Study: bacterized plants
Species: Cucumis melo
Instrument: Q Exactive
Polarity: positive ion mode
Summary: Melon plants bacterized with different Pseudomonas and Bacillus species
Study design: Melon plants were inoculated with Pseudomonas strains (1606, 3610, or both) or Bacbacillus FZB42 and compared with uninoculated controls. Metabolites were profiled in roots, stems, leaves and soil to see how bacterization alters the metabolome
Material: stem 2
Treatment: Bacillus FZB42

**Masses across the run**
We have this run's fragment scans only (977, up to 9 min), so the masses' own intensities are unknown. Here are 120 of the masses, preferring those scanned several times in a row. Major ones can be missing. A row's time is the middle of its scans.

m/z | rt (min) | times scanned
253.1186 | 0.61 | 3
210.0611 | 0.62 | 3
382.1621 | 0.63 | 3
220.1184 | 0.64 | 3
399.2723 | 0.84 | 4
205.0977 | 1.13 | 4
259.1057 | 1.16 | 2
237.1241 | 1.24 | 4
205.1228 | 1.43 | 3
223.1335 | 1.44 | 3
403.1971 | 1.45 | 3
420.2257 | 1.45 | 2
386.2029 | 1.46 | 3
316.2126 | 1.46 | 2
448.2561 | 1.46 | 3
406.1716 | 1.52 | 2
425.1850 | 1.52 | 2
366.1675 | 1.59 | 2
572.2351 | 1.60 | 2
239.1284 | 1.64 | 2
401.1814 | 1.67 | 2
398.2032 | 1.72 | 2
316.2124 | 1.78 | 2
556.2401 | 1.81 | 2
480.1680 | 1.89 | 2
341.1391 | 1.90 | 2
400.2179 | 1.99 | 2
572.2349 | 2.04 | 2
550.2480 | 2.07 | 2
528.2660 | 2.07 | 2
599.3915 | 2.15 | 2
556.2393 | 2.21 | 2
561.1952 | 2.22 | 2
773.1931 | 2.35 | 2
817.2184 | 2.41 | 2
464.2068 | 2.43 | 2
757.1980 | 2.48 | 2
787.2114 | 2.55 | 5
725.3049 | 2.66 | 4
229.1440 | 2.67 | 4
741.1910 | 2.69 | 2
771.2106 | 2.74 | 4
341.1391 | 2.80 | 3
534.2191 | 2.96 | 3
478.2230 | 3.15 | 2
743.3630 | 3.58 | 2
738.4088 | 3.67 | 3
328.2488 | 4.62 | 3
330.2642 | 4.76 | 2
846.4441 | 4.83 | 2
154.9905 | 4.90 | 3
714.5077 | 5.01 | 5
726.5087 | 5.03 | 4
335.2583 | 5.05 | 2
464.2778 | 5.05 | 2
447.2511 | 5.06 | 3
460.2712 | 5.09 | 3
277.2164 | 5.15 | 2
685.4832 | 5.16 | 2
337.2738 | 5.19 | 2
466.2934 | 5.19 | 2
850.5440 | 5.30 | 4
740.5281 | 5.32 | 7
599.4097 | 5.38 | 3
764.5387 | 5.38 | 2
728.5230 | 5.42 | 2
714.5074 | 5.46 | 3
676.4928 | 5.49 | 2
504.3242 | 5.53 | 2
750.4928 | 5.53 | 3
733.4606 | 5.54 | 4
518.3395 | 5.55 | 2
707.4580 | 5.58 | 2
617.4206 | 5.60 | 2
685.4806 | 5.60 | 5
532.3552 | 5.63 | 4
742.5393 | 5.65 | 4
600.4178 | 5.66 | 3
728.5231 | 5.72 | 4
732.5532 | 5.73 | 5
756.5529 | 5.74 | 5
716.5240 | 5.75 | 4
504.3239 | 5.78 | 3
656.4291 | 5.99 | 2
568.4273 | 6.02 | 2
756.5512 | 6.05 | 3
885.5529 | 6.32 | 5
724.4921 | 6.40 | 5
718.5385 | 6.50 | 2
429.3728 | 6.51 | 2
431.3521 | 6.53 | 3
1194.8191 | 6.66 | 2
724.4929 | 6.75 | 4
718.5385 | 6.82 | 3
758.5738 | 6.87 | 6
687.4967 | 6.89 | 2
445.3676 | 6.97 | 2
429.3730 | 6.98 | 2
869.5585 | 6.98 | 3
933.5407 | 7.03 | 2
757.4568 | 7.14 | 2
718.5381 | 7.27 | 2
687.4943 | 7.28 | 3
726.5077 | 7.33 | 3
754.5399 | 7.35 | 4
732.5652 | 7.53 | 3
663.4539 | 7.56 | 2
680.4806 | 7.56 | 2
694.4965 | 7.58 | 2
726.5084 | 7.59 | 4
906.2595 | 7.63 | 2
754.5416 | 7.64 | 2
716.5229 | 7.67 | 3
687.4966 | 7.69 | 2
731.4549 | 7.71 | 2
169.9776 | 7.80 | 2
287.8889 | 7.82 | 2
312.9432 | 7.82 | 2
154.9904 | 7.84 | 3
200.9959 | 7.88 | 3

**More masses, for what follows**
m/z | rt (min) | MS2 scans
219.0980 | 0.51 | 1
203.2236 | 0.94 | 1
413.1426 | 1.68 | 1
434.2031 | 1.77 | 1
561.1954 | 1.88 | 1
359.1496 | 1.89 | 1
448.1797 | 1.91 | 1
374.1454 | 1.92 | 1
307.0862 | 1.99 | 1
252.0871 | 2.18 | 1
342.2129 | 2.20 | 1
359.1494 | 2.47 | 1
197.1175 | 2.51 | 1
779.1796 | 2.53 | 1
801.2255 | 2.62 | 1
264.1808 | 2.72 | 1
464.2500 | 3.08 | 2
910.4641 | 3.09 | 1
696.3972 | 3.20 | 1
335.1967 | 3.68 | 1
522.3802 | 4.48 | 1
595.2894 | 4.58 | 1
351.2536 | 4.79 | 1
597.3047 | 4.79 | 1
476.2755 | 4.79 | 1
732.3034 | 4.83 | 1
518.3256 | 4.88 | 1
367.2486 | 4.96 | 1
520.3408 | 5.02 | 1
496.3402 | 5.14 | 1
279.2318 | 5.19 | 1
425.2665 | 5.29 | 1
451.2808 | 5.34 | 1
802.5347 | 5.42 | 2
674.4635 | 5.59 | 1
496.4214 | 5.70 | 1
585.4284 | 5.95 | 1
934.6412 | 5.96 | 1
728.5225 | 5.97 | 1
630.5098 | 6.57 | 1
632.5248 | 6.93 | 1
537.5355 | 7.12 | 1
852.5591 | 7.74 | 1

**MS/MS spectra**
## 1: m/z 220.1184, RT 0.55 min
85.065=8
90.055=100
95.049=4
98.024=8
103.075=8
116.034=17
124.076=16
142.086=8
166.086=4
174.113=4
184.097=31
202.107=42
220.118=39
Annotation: [M+H]+ of pantothenic acid (C9H17NO5); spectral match. N(CCC(=O)O)C(=O)C(O)C(C)(C)CO.
Annotated peaks: m/z 85.065 C5H9O+; m/z 90.055 C3H8NO2+; m/z 95.049 C6H7O+; m/z 98.024 C4H4NO2+; m/z 103.075 C5H11O2+ (piece *C(O)C(C)(C)CO); m/z 116.034 C4H6NO3+ (piece *C(=O)NCCC(=O)O); m/z 124.076 C7H10NO+; m/z 142.086 C7H12NO2+ (C2H6O3 lost); m/z 166.086 C9H12NO2+ (3 H2O lost); m/z 174.113 C8H16NO3+ (CH2O2 lost); m/z 184.097 C9H14NO3+ (2 H2O lost); m/z 202.107 C9H16NO4+ (H2O lost); m/z 220.118 precursor

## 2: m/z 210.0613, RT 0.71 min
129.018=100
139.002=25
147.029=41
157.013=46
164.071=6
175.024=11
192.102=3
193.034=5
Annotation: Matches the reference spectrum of Citric acid. Formula C6H8O7, ion [M+NH4]+, structure O=C(O)CC(O)(CC(=O)O)C(=O)O. A positional isomer or stereoisomer could give the same spectrum.
Annotated peaks: m/z 129.018 C5H5O4+; m/z 147.029 C5H7O5+ (CH5NO2 lost); m/z 157.013 C6H5O5+ (2 H2O + NH3 lost); m/z 175.024 C6H7O6+ (H2O + NH3 lost); m/z 193.034 C6H9O7+ (NH3 lost)

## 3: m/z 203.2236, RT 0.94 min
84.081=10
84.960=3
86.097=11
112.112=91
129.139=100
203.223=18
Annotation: C10H26N4, seen as [M+H]+; assigned to Spermine, NCCCNCCCCNCCCN. Confidence 0.92.
Ranked candidates for C10H26N4 [M+H]+: Spermine, NCCCNCCCCNCCCN, p=92%; something else, p=8%
Annotated peaks: m/z 84.081 C5H10N+; m/z 86.097 C5H12N+; m/z 129.139 C7H17N2+ (piece *CCCCNCCCN); m/z 203.223 precursor

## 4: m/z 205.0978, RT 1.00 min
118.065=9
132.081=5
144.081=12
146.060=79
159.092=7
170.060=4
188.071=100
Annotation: Neutral formula C11H12N2O2 ([M+H]+); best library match Tryptophan, SMILES NC(Cc1c[nH]c2ccccc12)C(=O)O. Could also be O=C(O)CNCc1c[nH]c2ccccc12.
Annotated peaks: m/z 118.065 C8H8N+ (C3H5NO2 lost); m/z 132.081 C9H10N+ (C2H3NO2 lost); m/z 144.081 C10H10N+ (CH3NO2 lost); m/z 146.060 C9H8NO+ (C2H5NO lost); m/z 159.092 C10H11N2+ (CH2O2 lost); m/z 170.060 C11H8NO+ (H2O + NH3 lost); m/z 188.071 C11H10NO2+ (NH3 lost)

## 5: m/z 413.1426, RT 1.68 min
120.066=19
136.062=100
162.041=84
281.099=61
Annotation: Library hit: N6-Threonylcarbamoyladenosine; C15H20N6O8; [M+H]+; CC(O)C(NC(=O)Nc1ncnc2c1ncn2C1OC(CO)C(O)C1O)C(=O)O.
Annotated peaks: m/z 120.066 C4H10NO3+ (piece *NC(C(=O)O)C(C)O); m/z 136.062 C5H6N5+ protonated adenine; m/z 162.041 C6H4N5O+; m/z 281.099 C10H13N6O4+ (piece *n1cnc2c(NC(=O)NC(C(=O)O)C(C)O)ncnc21)

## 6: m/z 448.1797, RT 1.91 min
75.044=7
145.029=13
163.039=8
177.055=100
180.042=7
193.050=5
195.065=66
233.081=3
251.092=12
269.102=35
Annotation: [M+NH4]+ of C19H26O11; a weak lead is COc1cc(C=CC(=O)OCC(CO)OC2OC(CO)C(O)C(O)C2O)ccc1O or something close to it. Confidence 0.51.
Annotated peaks: m/z 75.044 C3H7O2+; m/z 145.029 C9H5O2+; m/z 163.039 C9H7O3+; m/z 177.055 C10H9O3+; m/z 193.050 C10H9O4+; m/z 195.065 C10H11O4+; m/z 251.092 C13H15O5+; m/z 269.102 C13H17O6+

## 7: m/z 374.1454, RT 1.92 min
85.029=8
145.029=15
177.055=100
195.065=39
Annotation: [M+NH4]+ of C16H20O9; a weak lead is COc1cc(C=CC(=O)O)ccc1OC1OC(CO)C(O)C(O)C1O or something close to it. Confidence 0.61.
Annotated peaks: m/z 85.029 C4H5O2+; m/z 145.029 C9H5O2+; m/z 177.055 C10H9O3+; m/z 195.065 C10H11O4+

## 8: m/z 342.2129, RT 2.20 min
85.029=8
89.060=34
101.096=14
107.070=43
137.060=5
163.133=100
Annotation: [M+NH4]+ of C14H28O8; probably CCCCOCCOCCOC1OC(CO)C(O)C(O)C1O or a near isomer. Confidence 0.74.
Annotated peaks: m/z 85.029 C4H5O2+; m/z 89.060 C4H9O2+; m/z 101.096 C6H13O+; m/z 107.070 C4H11O3+; m/z 137.060 C8H9O2+; m/z 163.133 C8H19O3+

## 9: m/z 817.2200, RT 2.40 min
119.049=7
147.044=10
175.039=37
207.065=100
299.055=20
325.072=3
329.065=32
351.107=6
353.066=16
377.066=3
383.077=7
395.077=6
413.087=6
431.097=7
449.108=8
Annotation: [M+H]+ of C38H40O20; a weak lead is 7-O-(6-sinapoylglucosyl)isoorientin, COc1cc(C=CC(=O)OCC2OC(Oc3cc4oc(-c5ccc(O)c(O)c5)cc(=O)c4c(O)c3C3OC(CO)C(O)C(O)C3O)C(O)C(O)C2O)cc(OC)c1O or something close to it. Confidence 0.53.
Ranked candidates for C38H40O20 [M+H]+: 7-O-(6-sinapoylglucosyl)isoorientin, COc1cc(C=CC(=O)OCC2OC(Oc3cc4oc(-c5ccc(O)c(O)c5)cc(=O)c4c(O)c3C3OC(CO)C(O)C(O)C3O)C(O)C(O)C2O)cc(OC)c1O, p=27%; something else, p=73%
Annotated peaks: m/z 119.049 C8H7O+; m/z 147.044 C9H7O2+; m/z 175.039 C10H7O3+; m/z 207.065 C11H11O4+; m/z 299.055 C16H11O6+; m/z 329.065 C17H13O7+; m/z 351.107 C17H19O8+; m/z 353.066 C19H13O7+; m/z 383.077 C20H15O8+; m/z 395.077 C21H15O8+; m/z 413.087 C21H17O9+; m/z 431.097 C21H19O10+; m/z 449.108 C21H21O11+

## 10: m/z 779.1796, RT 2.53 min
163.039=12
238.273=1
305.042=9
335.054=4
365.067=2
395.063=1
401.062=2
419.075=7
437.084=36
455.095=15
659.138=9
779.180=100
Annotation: [M+Na]+ of C36H36O18; a weak lead is Isovitexin 7-O-(6'''-caffeoyl)-glucopyranoside, O=C(C=Cc1ccc(O)c(O)c1)OCC1OC(Oc2cc3oc(-c4ccc(O)cc4)cc(=O)c3c(O)c2C2OC(CO)C(O)C(O)C2O)C(O)C(O)C1O or something close to it. Confidence 0.53.
Ranked candidates for C36H36O18 [M+Na]+: Isovitexin 7-O-(6'''-caffeoyl)-glucopyranoside, O=C(C=Cc1ccc(O)c(O)c1)OCC1OC(Oc2cc3oc(-c4ccc(O)cc4)cc(=O)c3c(O)c2C2OC(CO)C(O)C(O)C2O)C(O)C(O)C1O, p=13%; O=C(C=Cc1ccc(O)c(O)c1)OCC1OC(OC2C(c3c(O)cc4oc(-c5ccc(O)cc5)cc(=O)c4c3O)OC(CO)C(O)C2O)C(O)C(O)C1O, p=6%; something else, p=81%
Annotated peaks: m/z 163.039 C9H7O3+; m/z 305.042 C16H10NaO5+; m/z 335.054 C17H12NaO6+; m/z 365.067 C20H13O7+; m/z 401.062 C21H14NaO7+; m/z 419.075 C21H16NaO8+; m/z 437.084 C21H18NaO9+; m/z 455.095 C21H20NaO10+; m/z 779.180 precursor

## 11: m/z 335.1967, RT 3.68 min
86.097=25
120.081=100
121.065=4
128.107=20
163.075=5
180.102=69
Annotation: [M+H]+ of C18H26N2O4; a weak lead is COC(=O)C(Cc1ccccc1)NC(=O)C(CC(C)C)NC(C)=O or something close to it. Confidence 0.63.
Annotated peaks: m/z 86.097 C5H12N+; m/z 120.081 C8H10N+; m/z 128.107 C7H14NO+; m/z 163.075 C10H11O2+; m/z 180.102 C10H14NO2+

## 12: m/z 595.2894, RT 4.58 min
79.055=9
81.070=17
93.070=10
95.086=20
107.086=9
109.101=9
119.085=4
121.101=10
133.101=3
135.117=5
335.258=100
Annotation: Probably LPI 18:3, C27H47O12P, as [M+H]+. Confidence 0.74.
Annotated peaks: m/z 79.055 C6H7+; m/z 81.070 C6H9+; m/z 93.070 C7H9+; m/z 95.086 C7H11+; m/z 107.086 C8H11+; m/z 109.101 C8H13+; m/z 121.101 C9H13+; m/z 135.117 C10H15+; m/z 335.258 C21H35O3+

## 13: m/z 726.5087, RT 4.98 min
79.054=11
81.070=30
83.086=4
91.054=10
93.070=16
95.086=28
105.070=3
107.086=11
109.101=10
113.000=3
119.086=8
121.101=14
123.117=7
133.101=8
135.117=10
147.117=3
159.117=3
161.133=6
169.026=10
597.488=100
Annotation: [M+NH4]+ of C40H69O8P; a weak lead is CCC=CCC=CCC=CCCCCCCCC(=O)OC(COC(=O)CCCCCCCC=CCC=CCCCCC)COP(=O)(O)OC or something close to it. Confidence 0.66.
Annotated peaks: m/z 79.054 C6H7+; m/z 81.070 C6H9+; m/z 91.054 C7H7+; m/z 93.070 C7H9+; m/z 95.086 C7H11+; m/z 107.086 C8H11+; m/z 109.101 C8H13+; m/z 119.086 C9H11+; m/z 121.101 C9H13+; m/z 123.117 C9H15+; m/z 133.101 C10H13+; m/z 135.117 C10H15+; m/z 161.133 C12H17+; m/z 169.026 C4H10O5P+

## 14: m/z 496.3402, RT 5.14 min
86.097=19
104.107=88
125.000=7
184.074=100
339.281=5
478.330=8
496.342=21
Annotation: [M+H]+ of LPC 16:0, C24H50NO7P (rule-based lipid annotation). The spectrum gives chain length, not branching or attachment site.
Annotated peaks: m/z 86.097 C5H12N+; m/z 104.107 C5H14NO+; m/z 125.000 C2H6O4P+; m/z 184.074 C5H15NO4P+; m/z 478.330 C24H49NO6P+ (H2O lost); m/z 496.342 precursor

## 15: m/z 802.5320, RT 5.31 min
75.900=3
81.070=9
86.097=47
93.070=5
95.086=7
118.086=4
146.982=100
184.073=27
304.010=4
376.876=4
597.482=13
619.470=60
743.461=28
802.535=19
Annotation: [M+Na]+ of PC 36:5, C44H78NO8P. Confidence 0.93.
Annotated peaks: m/z 81.070 C6H9+; m/z 86.097 C5H12N+; m/z 93.070 C7H9+; m/z 95.086 C7H11+; m/z 118.086 C5H12NO2+; m/z 146.982 C2H5NaO4P+; m/z 743.461 C41H69NaO8P+ (C3H9N lost); m/z 802.535 precursor

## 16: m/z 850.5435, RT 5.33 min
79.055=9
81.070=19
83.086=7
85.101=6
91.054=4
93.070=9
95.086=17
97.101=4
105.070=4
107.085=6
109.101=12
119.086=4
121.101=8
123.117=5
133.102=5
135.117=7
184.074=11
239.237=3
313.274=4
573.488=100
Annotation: [M+NH4]+ of PI 34:3, C43H77O13P (rule-based lipid annotation).
Annotated peaks: m/z 79.055 C6H7+; m/z 81.070 C6H9+; m/z 83.086 C6H11+; m/z 85.101 C6H13+; m/z 93.070 C7H9+; m/z 95.086 C7H11+; m/z 107.085 C8H11+; m/z 109.101 C8H13+; m/z 121.101 C9H13+; m/z 123.117 C9H15+; m/z 133.102 C10H13+; m/z 135.117 C10H15+; m/z 313.274 C19H37O3+; m/z 573.488 C37H65O4+

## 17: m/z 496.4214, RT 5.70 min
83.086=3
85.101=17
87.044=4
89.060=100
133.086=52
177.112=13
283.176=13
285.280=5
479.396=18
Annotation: [M+NH4]+ of C26H54O7; a weak lead is 3,6,9,12,15,18-Hexaoxadotriacontan-1-ol, CCCCCCCCCCCCCCOCCOCCOCCOCCOCCOCCO or something close to it. Confidence 0.56.
Annotated peaks: m/z 85.101 C6H13+; m/z 283.176 C12H27O7+; m/z 479.396 C26H55O7+ (NH3 lost)

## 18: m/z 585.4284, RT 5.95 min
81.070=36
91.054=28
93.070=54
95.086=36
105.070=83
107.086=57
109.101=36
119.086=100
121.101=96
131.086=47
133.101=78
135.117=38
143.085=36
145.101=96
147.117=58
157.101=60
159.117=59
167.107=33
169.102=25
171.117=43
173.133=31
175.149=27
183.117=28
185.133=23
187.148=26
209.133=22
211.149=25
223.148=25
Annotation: Tentative: Antheraxanthin (C40H56O3, [M+H]+), CC(C=CC=C(C)C=CC1=C(C)CC(O)CC1(C)C)=CC=CC=C(C)C=CC=C(C)C=CC12OC1(C)CC(O)CC2(C)C, or a close isomer.
Annotated peaks: m/z 93.070 C7H9+; m/z 95.086 C7H11+; m/z 105.070 C8H9+; m/z 107.086 C8H11+; m/z 109.101 C8H13+; m/z 119.086 C9H11+; m/z 121.101 C9H13+; m/z 131.086 C10H11+; m/z 133.101 C10H13+; m/z 135.117 C10H15+; m/z 143.085 C11H11+; m/z 145.101 C11H13+; m/z 147.117 C11H15+; m/z 157.101 C12H13+; m/z 159.117 C12H15+; m/z 169.102 C13H13+; m/z 171.117 C13H15+; m/z 173.133 C13H17+; m/z 175.149 C13H19+; m/z 183.117 C14H15+; m/z 185.133 C14H17+; m/z 187.148 C14H19+; m/z 209.133 C16H17+; m/z 211.149 C16H19+; m/z 223.148 C17H19+

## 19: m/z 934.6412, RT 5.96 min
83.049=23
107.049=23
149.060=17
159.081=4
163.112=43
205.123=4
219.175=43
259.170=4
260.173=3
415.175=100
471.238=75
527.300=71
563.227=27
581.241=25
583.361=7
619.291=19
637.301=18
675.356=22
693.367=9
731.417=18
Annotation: [M+NH4]+ of C56H84O10, probably CC(C)(C)c1cc(CCC(=O)OCC(CO)(COC(=O)CCc2cc(C(C)(C)C)c(O)c(C(C)(C)C)c2)COC(=O)CCc2cc(C(C)(C)C)c(O)c(C(C)(C)C)c2)cc(C(C)(C)C)c1O. Confidence 0.74.
Ranked candidates for C56H84O10 [M+NH4]+: CC(C)(C)c1cc(CCC(=O)OCC(CO)(COC(=O)CCc2cc(C(C)(C)C)c(O)c(C(C)(C)C)c2)COC(=O)CCc2cc(C(C)(C)C)c(O)c(C(C)(C)C)c2)cc(C(C)(C)C)c1O, p=74%; something else, p=26%
Annotated peaks: m/z 83.049 C5H7O+; m/z 107.049 C7H7O+ hydroxybenzyl; m/z 149.060 C9H9O2+; m/z 163.112 C11H15O+; m/z 205.123 C13H17O2+; m/z 219.175 C15H23O+ (piece *Cc1cc(C(C)(C)C)c(O)c(C(C)(C)C)c1); m/z 259.170 C17H23O2+; m/z 415.175 C23H27O7+; m/z 471.238 C27H35O7+; m/z 527.300 C31H43O7+; m/z 581.241 C32H37O10+; m/z 583.361 C35H51O7+; m/z 637.301 C36H45O10+; m/z 693.367 C40H53O10+

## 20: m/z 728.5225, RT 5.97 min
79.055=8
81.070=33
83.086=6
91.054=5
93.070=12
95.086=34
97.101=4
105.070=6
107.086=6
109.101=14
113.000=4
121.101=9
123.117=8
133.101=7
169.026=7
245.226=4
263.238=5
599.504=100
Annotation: [M+NH4]+ of C40H71O8P; probably CCCCCC=CCC=CCCCCCCCC(=O)OCC(COP(=O)(O)OC)OC(=O)CCCCCCCC=CCC=CCCCCC or a near isomer. Confidence 0.74.
Annotated peaks: m/z 79.055 C6H7+; m/z 81.070 C6H9+; m/z 83.086 C6H11+; m/z 91.054 C7H7+; m/z 93.070 C7H9+; m/z 95.086 C7H11+; m/z 97.101 C7H13+; m/z 105.070 C8H9+; m/z 107.086 C8H11+; m/z 109.101 C8H13+; m/z 113.000 CH6O4P+; m/z 121.101 C9H13+; m/z 123.117 C9H15+; m/z 133.101 C10H13+; m/z 169.026 C4H10O5P+; m/z 245.226 C18H29+; m/z 263.238 C18H31O+; m/z 599.504 C39H67O4+

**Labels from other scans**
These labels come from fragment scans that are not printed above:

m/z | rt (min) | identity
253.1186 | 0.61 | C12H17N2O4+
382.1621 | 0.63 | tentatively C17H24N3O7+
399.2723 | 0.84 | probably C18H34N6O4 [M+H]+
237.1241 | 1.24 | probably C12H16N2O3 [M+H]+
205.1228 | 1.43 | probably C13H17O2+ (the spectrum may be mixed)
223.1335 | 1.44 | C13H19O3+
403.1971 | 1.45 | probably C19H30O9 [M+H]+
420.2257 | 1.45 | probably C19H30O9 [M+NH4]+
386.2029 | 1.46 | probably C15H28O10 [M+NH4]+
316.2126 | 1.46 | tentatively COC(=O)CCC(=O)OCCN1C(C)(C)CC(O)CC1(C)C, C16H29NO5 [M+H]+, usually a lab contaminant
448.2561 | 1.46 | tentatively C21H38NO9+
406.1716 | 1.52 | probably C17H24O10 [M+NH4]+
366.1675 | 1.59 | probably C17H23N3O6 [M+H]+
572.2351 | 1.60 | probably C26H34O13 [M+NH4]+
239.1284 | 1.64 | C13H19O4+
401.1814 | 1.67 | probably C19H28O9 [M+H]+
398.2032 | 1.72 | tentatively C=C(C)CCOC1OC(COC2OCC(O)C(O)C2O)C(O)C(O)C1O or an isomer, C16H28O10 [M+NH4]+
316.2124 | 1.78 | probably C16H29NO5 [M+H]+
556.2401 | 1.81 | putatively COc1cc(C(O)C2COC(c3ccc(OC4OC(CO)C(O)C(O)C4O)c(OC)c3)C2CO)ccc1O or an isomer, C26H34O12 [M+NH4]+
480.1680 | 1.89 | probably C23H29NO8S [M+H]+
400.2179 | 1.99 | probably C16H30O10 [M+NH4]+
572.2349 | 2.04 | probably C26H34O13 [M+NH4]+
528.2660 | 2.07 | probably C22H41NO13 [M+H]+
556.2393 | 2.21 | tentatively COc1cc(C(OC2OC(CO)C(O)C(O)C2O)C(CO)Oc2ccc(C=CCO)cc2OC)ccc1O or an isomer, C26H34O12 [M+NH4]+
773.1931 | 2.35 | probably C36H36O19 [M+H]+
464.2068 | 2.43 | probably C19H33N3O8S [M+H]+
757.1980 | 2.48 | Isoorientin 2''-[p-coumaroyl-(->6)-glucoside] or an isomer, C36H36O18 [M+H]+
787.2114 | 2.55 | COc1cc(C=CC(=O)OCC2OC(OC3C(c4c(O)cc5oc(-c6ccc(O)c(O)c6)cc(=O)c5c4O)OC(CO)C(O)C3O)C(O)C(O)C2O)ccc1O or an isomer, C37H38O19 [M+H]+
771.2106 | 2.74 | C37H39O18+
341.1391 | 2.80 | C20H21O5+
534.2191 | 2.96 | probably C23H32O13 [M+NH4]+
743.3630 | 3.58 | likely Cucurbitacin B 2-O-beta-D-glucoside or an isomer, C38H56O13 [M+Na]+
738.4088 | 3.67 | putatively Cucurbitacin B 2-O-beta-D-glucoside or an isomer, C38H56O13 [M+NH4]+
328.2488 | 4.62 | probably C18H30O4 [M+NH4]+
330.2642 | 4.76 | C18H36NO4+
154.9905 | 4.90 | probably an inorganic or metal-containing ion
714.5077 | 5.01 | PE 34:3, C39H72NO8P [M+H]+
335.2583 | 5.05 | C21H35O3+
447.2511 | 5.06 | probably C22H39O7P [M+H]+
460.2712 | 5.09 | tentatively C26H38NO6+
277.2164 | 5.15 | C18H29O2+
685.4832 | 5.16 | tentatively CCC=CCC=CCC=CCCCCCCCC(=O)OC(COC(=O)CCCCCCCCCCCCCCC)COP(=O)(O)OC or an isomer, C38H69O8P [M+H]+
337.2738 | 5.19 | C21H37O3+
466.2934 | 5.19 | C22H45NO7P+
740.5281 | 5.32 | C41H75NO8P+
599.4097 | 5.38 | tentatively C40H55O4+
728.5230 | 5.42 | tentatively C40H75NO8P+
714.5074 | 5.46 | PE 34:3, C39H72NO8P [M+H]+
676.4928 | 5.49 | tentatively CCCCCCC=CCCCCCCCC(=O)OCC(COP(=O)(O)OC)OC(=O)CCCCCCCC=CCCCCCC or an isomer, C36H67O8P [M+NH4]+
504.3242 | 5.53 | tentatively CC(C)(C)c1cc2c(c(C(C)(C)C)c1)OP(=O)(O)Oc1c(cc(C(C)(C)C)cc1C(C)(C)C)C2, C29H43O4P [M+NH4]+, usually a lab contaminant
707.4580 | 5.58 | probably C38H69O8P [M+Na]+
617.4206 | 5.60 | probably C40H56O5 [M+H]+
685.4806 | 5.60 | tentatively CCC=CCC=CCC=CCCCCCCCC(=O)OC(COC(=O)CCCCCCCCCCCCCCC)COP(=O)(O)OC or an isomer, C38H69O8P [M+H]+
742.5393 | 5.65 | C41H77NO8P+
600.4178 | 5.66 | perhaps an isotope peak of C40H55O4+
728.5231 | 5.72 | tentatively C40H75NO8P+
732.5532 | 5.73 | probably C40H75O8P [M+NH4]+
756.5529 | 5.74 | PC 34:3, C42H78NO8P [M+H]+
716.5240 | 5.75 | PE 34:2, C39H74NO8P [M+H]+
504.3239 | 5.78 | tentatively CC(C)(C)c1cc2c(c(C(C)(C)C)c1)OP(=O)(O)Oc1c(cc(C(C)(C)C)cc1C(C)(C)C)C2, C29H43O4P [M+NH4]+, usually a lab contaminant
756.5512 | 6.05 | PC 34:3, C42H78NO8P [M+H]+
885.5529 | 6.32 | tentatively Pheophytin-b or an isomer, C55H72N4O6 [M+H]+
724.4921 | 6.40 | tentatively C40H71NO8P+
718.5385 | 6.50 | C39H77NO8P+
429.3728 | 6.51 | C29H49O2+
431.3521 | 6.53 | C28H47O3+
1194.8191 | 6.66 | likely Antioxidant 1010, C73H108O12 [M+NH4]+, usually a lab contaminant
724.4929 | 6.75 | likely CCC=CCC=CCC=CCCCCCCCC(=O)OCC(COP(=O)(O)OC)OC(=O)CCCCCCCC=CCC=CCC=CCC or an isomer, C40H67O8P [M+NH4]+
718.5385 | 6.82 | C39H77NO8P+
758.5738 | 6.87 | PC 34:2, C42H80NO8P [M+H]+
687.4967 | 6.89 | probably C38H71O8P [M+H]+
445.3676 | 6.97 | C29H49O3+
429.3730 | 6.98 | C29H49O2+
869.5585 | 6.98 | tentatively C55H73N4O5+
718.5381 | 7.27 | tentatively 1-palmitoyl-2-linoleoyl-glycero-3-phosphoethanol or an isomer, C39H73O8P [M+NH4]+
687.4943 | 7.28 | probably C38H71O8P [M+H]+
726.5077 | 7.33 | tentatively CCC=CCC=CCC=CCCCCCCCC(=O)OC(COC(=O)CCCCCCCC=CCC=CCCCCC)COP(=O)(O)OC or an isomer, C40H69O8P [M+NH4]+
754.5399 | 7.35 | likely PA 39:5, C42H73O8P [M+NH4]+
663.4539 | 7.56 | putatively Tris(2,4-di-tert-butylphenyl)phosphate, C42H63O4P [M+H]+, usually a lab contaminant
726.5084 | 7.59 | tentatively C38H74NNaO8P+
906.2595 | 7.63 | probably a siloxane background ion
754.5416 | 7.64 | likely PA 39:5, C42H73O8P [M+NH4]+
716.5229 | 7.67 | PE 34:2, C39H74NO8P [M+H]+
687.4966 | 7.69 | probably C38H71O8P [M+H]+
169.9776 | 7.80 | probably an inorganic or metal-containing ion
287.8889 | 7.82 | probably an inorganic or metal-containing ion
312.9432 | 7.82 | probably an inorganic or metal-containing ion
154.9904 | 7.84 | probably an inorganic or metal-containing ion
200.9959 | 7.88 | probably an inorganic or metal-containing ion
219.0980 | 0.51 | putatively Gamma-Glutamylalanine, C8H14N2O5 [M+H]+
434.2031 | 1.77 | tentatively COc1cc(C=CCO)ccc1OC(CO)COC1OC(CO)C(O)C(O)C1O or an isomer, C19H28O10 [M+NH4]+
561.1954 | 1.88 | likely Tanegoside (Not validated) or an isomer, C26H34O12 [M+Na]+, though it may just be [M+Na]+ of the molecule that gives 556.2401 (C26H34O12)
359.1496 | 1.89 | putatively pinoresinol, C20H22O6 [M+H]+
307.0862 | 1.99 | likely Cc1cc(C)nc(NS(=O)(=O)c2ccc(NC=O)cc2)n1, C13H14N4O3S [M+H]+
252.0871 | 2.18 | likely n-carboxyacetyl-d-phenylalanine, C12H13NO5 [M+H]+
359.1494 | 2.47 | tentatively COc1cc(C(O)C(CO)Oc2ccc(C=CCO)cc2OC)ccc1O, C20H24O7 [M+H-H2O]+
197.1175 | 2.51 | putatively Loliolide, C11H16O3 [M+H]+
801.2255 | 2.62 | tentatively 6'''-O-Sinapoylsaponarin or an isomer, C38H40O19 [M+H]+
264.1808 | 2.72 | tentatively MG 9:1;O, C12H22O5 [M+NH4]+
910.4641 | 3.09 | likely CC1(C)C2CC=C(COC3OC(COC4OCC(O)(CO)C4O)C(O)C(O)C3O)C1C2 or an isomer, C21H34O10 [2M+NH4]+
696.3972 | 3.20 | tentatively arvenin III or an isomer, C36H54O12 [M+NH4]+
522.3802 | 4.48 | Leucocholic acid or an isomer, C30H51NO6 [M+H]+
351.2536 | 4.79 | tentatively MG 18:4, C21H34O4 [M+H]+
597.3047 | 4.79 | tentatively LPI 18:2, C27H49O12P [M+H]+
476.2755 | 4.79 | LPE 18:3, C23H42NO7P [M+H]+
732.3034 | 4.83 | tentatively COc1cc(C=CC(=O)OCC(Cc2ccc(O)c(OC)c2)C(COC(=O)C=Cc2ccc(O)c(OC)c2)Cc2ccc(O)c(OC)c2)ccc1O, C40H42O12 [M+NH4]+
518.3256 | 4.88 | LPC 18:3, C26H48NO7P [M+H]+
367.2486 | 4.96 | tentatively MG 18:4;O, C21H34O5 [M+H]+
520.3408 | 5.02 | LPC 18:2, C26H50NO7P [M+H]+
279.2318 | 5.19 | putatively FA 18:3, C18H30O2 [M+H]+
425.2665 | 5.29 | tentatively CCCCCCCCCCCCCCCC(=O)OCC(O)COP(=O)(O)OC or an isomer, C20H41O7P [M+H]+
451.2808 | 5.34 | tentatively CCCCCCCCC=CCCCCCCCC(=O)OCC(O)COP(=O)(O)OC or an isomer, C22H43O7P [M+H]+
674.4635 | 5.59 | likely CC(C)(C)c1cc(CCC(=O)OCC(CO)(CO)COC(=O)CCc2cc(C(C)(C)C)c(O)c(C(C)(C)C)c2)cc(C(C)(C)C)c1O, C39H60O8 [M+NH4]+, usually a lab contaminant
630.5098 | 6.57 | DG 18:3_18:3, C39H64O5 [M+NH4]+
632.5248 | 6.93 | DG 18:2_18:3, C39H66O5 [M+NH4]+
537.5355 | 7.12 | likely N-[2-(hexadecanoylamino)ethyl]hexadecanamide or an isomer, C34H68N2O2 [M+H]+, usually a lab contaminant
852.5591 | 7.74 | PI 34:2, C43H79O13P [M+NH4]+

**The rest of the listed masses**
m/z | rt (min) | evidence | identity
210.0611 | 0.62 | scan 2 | putatively Citric acid, C6H8O7 [M+NH4]+
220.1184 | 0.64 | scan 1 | putatively pantothenic acid, C9H17NO5 [M+H]+
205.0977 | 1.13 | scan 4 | putatively Tryptophan or an isomer, C11H12N2O2 [M+H]+
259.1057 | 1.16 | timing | probably [M+Na]+ of the molecule that gives 237.1241 (C12H16N2O3)
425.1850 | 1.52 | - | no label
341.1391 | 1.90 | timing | probably [M+H-H2O]+ of the molecule that gives 359.1496 (putatively pinoresinol)
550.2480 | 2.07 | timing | probably [M+Na]+ of the molecule that gives 528.2660 (C22H41NO13)
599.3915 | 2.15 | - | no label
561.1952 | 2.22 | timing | probably [M+Na]+ of the molecule that gives 556.2393 (C26H34O12)
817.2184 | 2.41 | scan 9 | tentatively 7-O-(6-sinapoylglucosyl)isoorientin or an isomer, C38H40O20 [M+H]+
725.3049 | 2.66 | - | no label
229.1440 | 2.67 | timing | probably [M+H-H2O]+ of the molecule that gives 264.1808 (tentatively MG 9:1;O)
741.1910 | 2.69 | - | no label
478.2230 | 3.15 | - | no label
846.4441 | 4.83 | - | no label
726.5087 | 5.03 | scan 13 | tentatively CCC=CCC=CCC=CCCCCCCCC(=O)OC(COC(=O)CCCCCCCC=CCC=CCCCCC)COP(=O)(O)OC or an isomer, C40H69O8P [M+NH4]+
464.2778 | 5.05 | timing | probably [M+NH4]+ of the molecule that gives 447.2511 (C22H39O7P)
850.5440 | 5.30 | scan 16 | PI 34:3, C43H77O13P [M+NH4]+
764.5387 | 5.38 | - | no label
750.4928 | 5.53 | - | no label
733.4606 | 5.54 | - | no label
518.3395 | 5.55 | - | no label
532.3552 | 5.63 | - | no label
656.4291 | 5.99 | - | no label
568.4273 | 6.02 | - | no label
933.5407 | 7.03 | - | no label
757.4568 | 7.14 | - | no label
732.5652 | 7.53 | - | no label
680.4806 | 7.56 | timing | probably [M+NH4]+ of the molecule that gives 663.4539 (putatively Tris(2,4-di-tert-butylphenyl)phosphate), usually a lab contaminant
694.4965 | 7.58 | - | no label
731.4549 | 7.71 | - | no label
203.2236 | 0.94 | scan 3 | Spermine, C10H26N4 [M+H]+
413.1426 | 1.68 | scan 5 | putatively N6-Threonylcarbamoyladenosine, C15H20N6O8 [M+H]+
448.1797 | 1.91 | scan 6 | tentatively COc1cc(C=CC(=O)OCC(CO)OC2OC(CO)C(O)C(O)C2O)ccc1O or an isomer, C19H26O11 [M+NH4]+
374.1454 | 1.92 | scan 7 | tentatively COc1cc(C=CC(=O)O)ccc1OC1OC(CO)C(O)C(O)C1O or an isomer, C16H20O9 [M+NH4]+
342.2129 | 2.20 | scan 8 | likely CCCCOCCOCCOC1OC(CO)C(O)C(O)C1O or an isomer, C14H28O8 [M+NH4]+, usually a lab contaminant
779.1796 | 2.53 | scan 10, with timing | tentatively Isovitexin 7-O-(6'''-caffeoyl)-glucopyranoside or an isomer, C36H36O18 [M+Na]+, though it may just be [M+Na]+ of the molecule that gives 757.1980 (C36H36O18)
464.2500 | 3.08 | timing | probably [M+NH4]+ of the molecule that gives 910.4641 (C21H34O10)
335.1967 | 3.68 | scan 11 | tentatively COC(=O)C(Cc1ccccc1)NC(=O)C(CC(C)C)NC(C)=O or an isomer, C18H26N2O4 [M+H]+
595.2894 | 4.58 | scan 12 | likely LPI 18:3, C27H47O12P [M+H]+
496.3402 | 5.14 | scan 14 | LPC 16:0, C24H50NO7P [M+H]+
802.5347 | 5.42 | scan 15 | PC 36:5, C44H78NO8P [M+Na]+
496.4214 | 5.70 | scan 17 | tentatively 3,6,9,12,15,18-Hexaoxadotriacontan-1-ol or an isomer, C26H54O7 [M+NH4]+, usually a lab contaminant
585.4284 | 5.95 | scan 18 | tentatively Antheraxanthin or an isomer, C40H56O3 [M+H]+
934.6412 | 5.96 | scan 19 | likely CC(C)(C)c1cc(CCC(=O)OCC(CO)(COC(=O)CCc2cc(C(C)(C)C)c(O)c(C(C)(C)C)c2)COC(=O)CCc2cc(C(C)(C)C)c(O)c(C(C)(C)C)c2)cc(C(C)(C)C)c1O, C56H84O10 [M+NH4]+, usually a lab contaminant
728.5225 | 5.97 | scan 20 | likely CCCCCC=CCC=CCCCCCCCC(=O)OCC(COP(=O)(O)OC)OC(=O)CCCCCCCC=CCC=CCCCCC or an isomer, C40H71O8P [M+NH4]+

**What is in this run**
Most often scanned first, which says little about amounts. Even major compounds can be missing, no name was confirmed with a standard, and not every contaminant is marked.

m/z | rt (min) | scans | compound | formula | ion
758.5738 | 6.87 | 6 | PC 34:2 | C42H80NO8P | [M+H]+
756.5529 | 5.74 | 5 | PC 34:3 | C42H78NO8P | [M+H]+
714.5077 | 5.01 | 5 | PE 34:3 | C39H72NO8P | [M+H]+
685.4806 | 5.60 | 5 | tentatively CCC=CCC=CCC=CCCCCCCCC(=O)OC(COC(=O)CCCCCCCCCCCCCCC)COP(=O)(O)OC or an isomer | C38H69O8P | [M+H]+
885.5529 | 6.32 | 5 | tentatively Pheophytin-b or an isomer | C55H72N4O6 | [M+H]+
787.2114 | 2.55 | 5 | COc1cc(C=CC(=O)OCC2OC(OC3C(c4c(O)cc5oc(-c6ccc(O)c(O)c6)cc(=O)c5c4O)OC(CO)C(O)C3O)C(O)C(O)C2O)ccc1O or an isomer | C37H38O19 | [M+H]+
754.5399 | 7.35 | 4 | likely PA 39:5 | C42H73O8P | [M+NH4]+
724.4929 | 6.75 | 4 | likely CCC=CCC=CCC=CCCCCCCCC(=O)OCC(COP(=O)(O)OC)OC(=O)CCCCCCCC=CCC=CCC=CCC or an isomer | C40H67O8P | [M+NH4]+
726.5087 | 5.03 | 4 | tentatively CCC=CCC=CCC=CCCCCCCCC(=O)OC(COC(=O)CCCCCCCC=CCC=CCCCCC)COP(=O)(O)OC or an isomer | C40H69O8P | [M+NH4]+
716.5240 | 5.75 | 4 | PE 34:2 | C39H74NO8P | [M+H]+
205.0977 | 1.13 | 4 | putatively Tryptophan or an isomer | C11H12N2O2 | [M+H]+
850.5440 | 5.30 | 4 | PI 34:3 | C43H77O13P | [M+NH4]+
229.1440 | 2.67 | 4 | tentatively MG 9:1;O | C12H22O5 | probably [M+H-H2O]+
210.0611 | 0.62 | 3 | putatively Citric acid | C6H8O7 | [M+NH4]+
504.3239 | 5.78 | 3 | tentatively CC(C)(C)c1cc2c(c(C(C)(C)C)c1)OP(=O)(O)Oc1c(cc(C(C)(C)C)cc1C(C)(C)C)C2, usually a lab contaminant | C29H43O4P | [M+NH4]+
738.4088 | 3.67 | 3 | putatively Cucurbitacin B 2-O-beta-D-glucoside or an isomer | C38H56O13 | [M+NH4]+
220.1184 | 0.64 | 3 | putatively pantothenic acid | C9H17NO5 | [M+H]+
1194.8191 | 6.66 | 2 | likely Antioxidant 1010, usually a lab contaminant | C73H108O12 | [M+NH4]+
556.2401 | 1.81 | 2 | putatively COc1cc(C(O)C2COC(c3ccc(OC4OC(CO)C(O)C(O)C4O)c(OC)c3)C2CO)ccc1O or an isomer | C26H34O12 | [M+NH4]+
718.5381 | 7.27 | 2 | tentatively 1-palmitoyl-2-linoleoyl-glycero-3-phosphoethanol or an isomer | C39H73O8P | [M+NH4]+
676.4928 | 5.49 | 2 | tentatively CCCCCCC=CCCCCCCCC(=O)OCC(COP(=O)(O)OC)OC(=O)CCCCCCCC=CCCCCCC or an isomer | C36H67O8P | [M+NH4]+
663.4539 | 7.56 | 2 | putatively Tris(2,4-di-tert-butylphenyl)phosphate, usually a lab contaminant | C42H63O4P | [M+H]+
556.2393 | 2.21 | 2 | tentatively COc1cc(C(OC2OC(CO)C(O)C(O)C2O)C(CO)Oc2ccc(C=CCO)cc2OC)ccc1O or an isomer | C26H34O12 | [M+NH4]+
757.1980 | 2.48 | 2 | Isoorientin 2''-[p-coumaroyl-(->6)-glucoside] or an isomer | C36H36O18 | [M+H]+
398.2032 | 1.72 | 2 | tentatively C=C(C)CCOC1OC(COC2OCC(O)C(O)C2O)C(O)C(O)C1O or an isomer | C16H28O10 | [M+NH4]+
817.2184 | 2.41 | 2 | tentatively 7-O-(6-sinapoylglucosyl)isoorientin or an isomer | C38H40O20 | [M+H]+
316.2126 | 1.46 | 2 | tentatively COC(=O)CCC(=O)OCCN1C(C)(C)CC(O)CC1(C)C, usually a lab contaminant | C16H29NO5 | [M+H]+
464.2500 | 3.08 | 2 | likely CC1(C)C2CC=C(COC3OC(COC4OCC(O)(CO)C4O)C(O)C(O)C3O)C1C2 or an isomer | C21H34O10 | probably [M+NH4]+
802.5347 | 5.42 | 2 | PC 36:5 | C44H78NO8P | [M+Na]+
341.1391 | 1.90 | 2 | putatively pinoresinol | C20H22O6 | probably [M+H-H2O]+
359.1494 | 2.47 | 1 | tentatively COc1cc(C(O)C(CO)Oc2ccc(C=CCO)cc2OC)ccc1O | C20H24O7 | [M+H-H2O]+
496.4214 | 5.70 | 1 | tentatively 3,6,9,12,15,18-Hexaoxadotriacontan-1-ol or an isomer, usually a lab contaminant | C26H54O7 | [M+NH4]+
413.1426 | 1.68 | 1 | putatively N6-Threonylcarbamoyladenosine | C15H20N6O8 | [M+H]+
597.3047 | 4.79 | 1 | tentatively LPI 18:2 | C27H49O12P | [M+H]+
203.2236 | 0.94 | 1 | Spermine | C10H26N4 | [M+H]+
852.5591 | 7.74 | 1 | PI 34:2 | C43H79O13P | [M+NH4]+
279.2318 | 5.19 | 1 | putatively FA 18:3 | C18H30O2 | [M+H]+
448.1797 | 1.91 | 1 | tentatively COc1cc(C=CC(=O)OCC(CO)OC2OC(CO)C(O)C(O)C2O)ccc1O or an isomer | C19H26O11 | [M+NH4]+
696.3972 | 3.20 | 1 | tentatively arvenin III or an isomer | C36H54O12 | [M+NH4]+
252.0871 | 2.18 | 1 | likely n-carboxyacetyl-d-phenylalanine | C12H13NO5 | [M+H]+
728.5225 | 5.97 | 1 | likely CCCCCC=CCC=CCCCCCCCC(=O)OCC(COP(=O)(O)OC)OC(=O)CCCCCCCC=CCC=CCCCCC or an isomer | C40H71O8P | [M+NH4]+
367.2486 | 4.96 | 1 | tentatively MG 18:4;O | C21H34O5 | [M+H]+
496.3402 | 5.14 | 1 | LPC 16:0 | C24H50NO7P | [M+H]+
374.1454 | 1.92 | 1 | tentatively COc1cc(C=CC(=O)O)ccc1OC1OC(CO)C(O)C(O)C1O or an isomer | C16H20O9 | [M+NH4]+
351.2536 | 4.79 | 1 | tentatively MG 18:4 | C21H34O4 | [M+H]+
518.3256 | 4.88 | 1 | LPC 18:3 | C26H48NO7P | [M+H]+
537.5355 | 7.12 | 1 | likely N-[2-(hexadecanoylamino)ethyl]hexadecanamide or an isomer, usually a lab contaminant | C34H68N2O2 | [M+H]+
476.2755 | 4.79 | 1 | LPE 18:3 | C23H42NO7P | [M+H]+
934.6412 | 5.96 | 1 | likely CC(C)(C)c1cc(CCC(=O)OCC(CO)(COC(=O)CCc2cc(C(C)(C)C)c(O)c(C(C)(C)C)c2)COC(=O)CCc2cc(C(C)(C)C)c(O)c(C(C)(C)C)c2)cc(C(C)(C)C)c1O, usually a lab contaminant | C56H84O10 | [M+NH4]+
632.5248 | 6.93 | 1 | DG 18:2_18:3 | C39H66O5 | [M+NH4]+
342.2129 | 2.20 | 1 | likely CCCCOCCOCCOC1OC(CO)C(O)C(O)C1O or an isomer, usually a lab contaminant | C14H28O8 | [M+NH4]+
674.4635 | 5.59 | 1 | likely CC(C)(C)c1cc(CCC(=O)OCC(CO)(CO)COC(=O)CCc2cc(C(C)(C)C)c(O)c(C(C)(C)C)c2)cc(C(C)(C)C)c1O, usually a lab contaminant | C39H60O8 | [M+NH4]+
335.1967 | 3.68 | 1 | tentatively COC(=O)C(Cc1ccccc1)NC(=O)C(CC(C)C)NC(C)=O or an isomer | C18H26N2O4 | [M+H]+
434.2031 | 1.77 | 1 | tentatively COc1cc(C=CCO)ccc1OC(CO)COC1OC(CO)C(O)C(O)C1O or an isomer | C19H28O10 | [M+NH4]+
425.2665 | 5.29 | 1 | tentatively CCCCCCCCCCCCCCCC(=O)OCC(O)COP(=O)(O)OC or an isomer | C20H41O7P | [M+H]+
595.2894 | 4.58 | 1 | likely LPI 18:3 | C27H47O12P | [M+H]+
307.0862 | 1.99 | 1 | likely Cc1cc(C)nc(NS(=O)(=O)c2ccc(NC=O)cc2)n1 | C13H14N4O3S | [M+H]+
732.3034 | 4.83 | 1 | tentatively COc1cc(C=CC(=O)OCC(Cc2ccc(O)c(OC)c2)C(COC(=O)C=Cc2ccc(O)c(OC)c2)Cc2ccc(O)c(OC)c2)ccc1O | C40H42O12 | [M+NH4]+
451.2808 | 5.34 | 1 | tentatively CCCCCCCCC=CCCCCCCCC(=O)OCC(O)COP(=O)(O)OC or an isomer | C22H43O7P | [M+H]+
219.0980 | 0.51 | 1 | putatively Gamma-Glutamylalanine | C8H14N2O5 | [M+H]+
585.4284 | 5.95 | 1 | tentatively Antheraxanthin or an isomer | C40H56O3 | [M+H]+
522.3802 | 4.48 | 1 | Leucocholic acid or an isomer | C30H51NO6 | [M+H]+
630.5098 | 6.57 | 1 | DG 18:3_18:3 | C39H64O5 | [M+NH4]+
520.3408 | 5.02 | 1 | LPC 18:2 | C26H50NO7P | [M+H]+
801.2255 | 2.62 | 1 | tentatively 6'''-O-Sinapoylsaponarin or an isomer | C38H40O19 | [M+H]+
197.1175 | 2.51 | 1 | putatively Loliolide | C11H16O3 | [M+H]+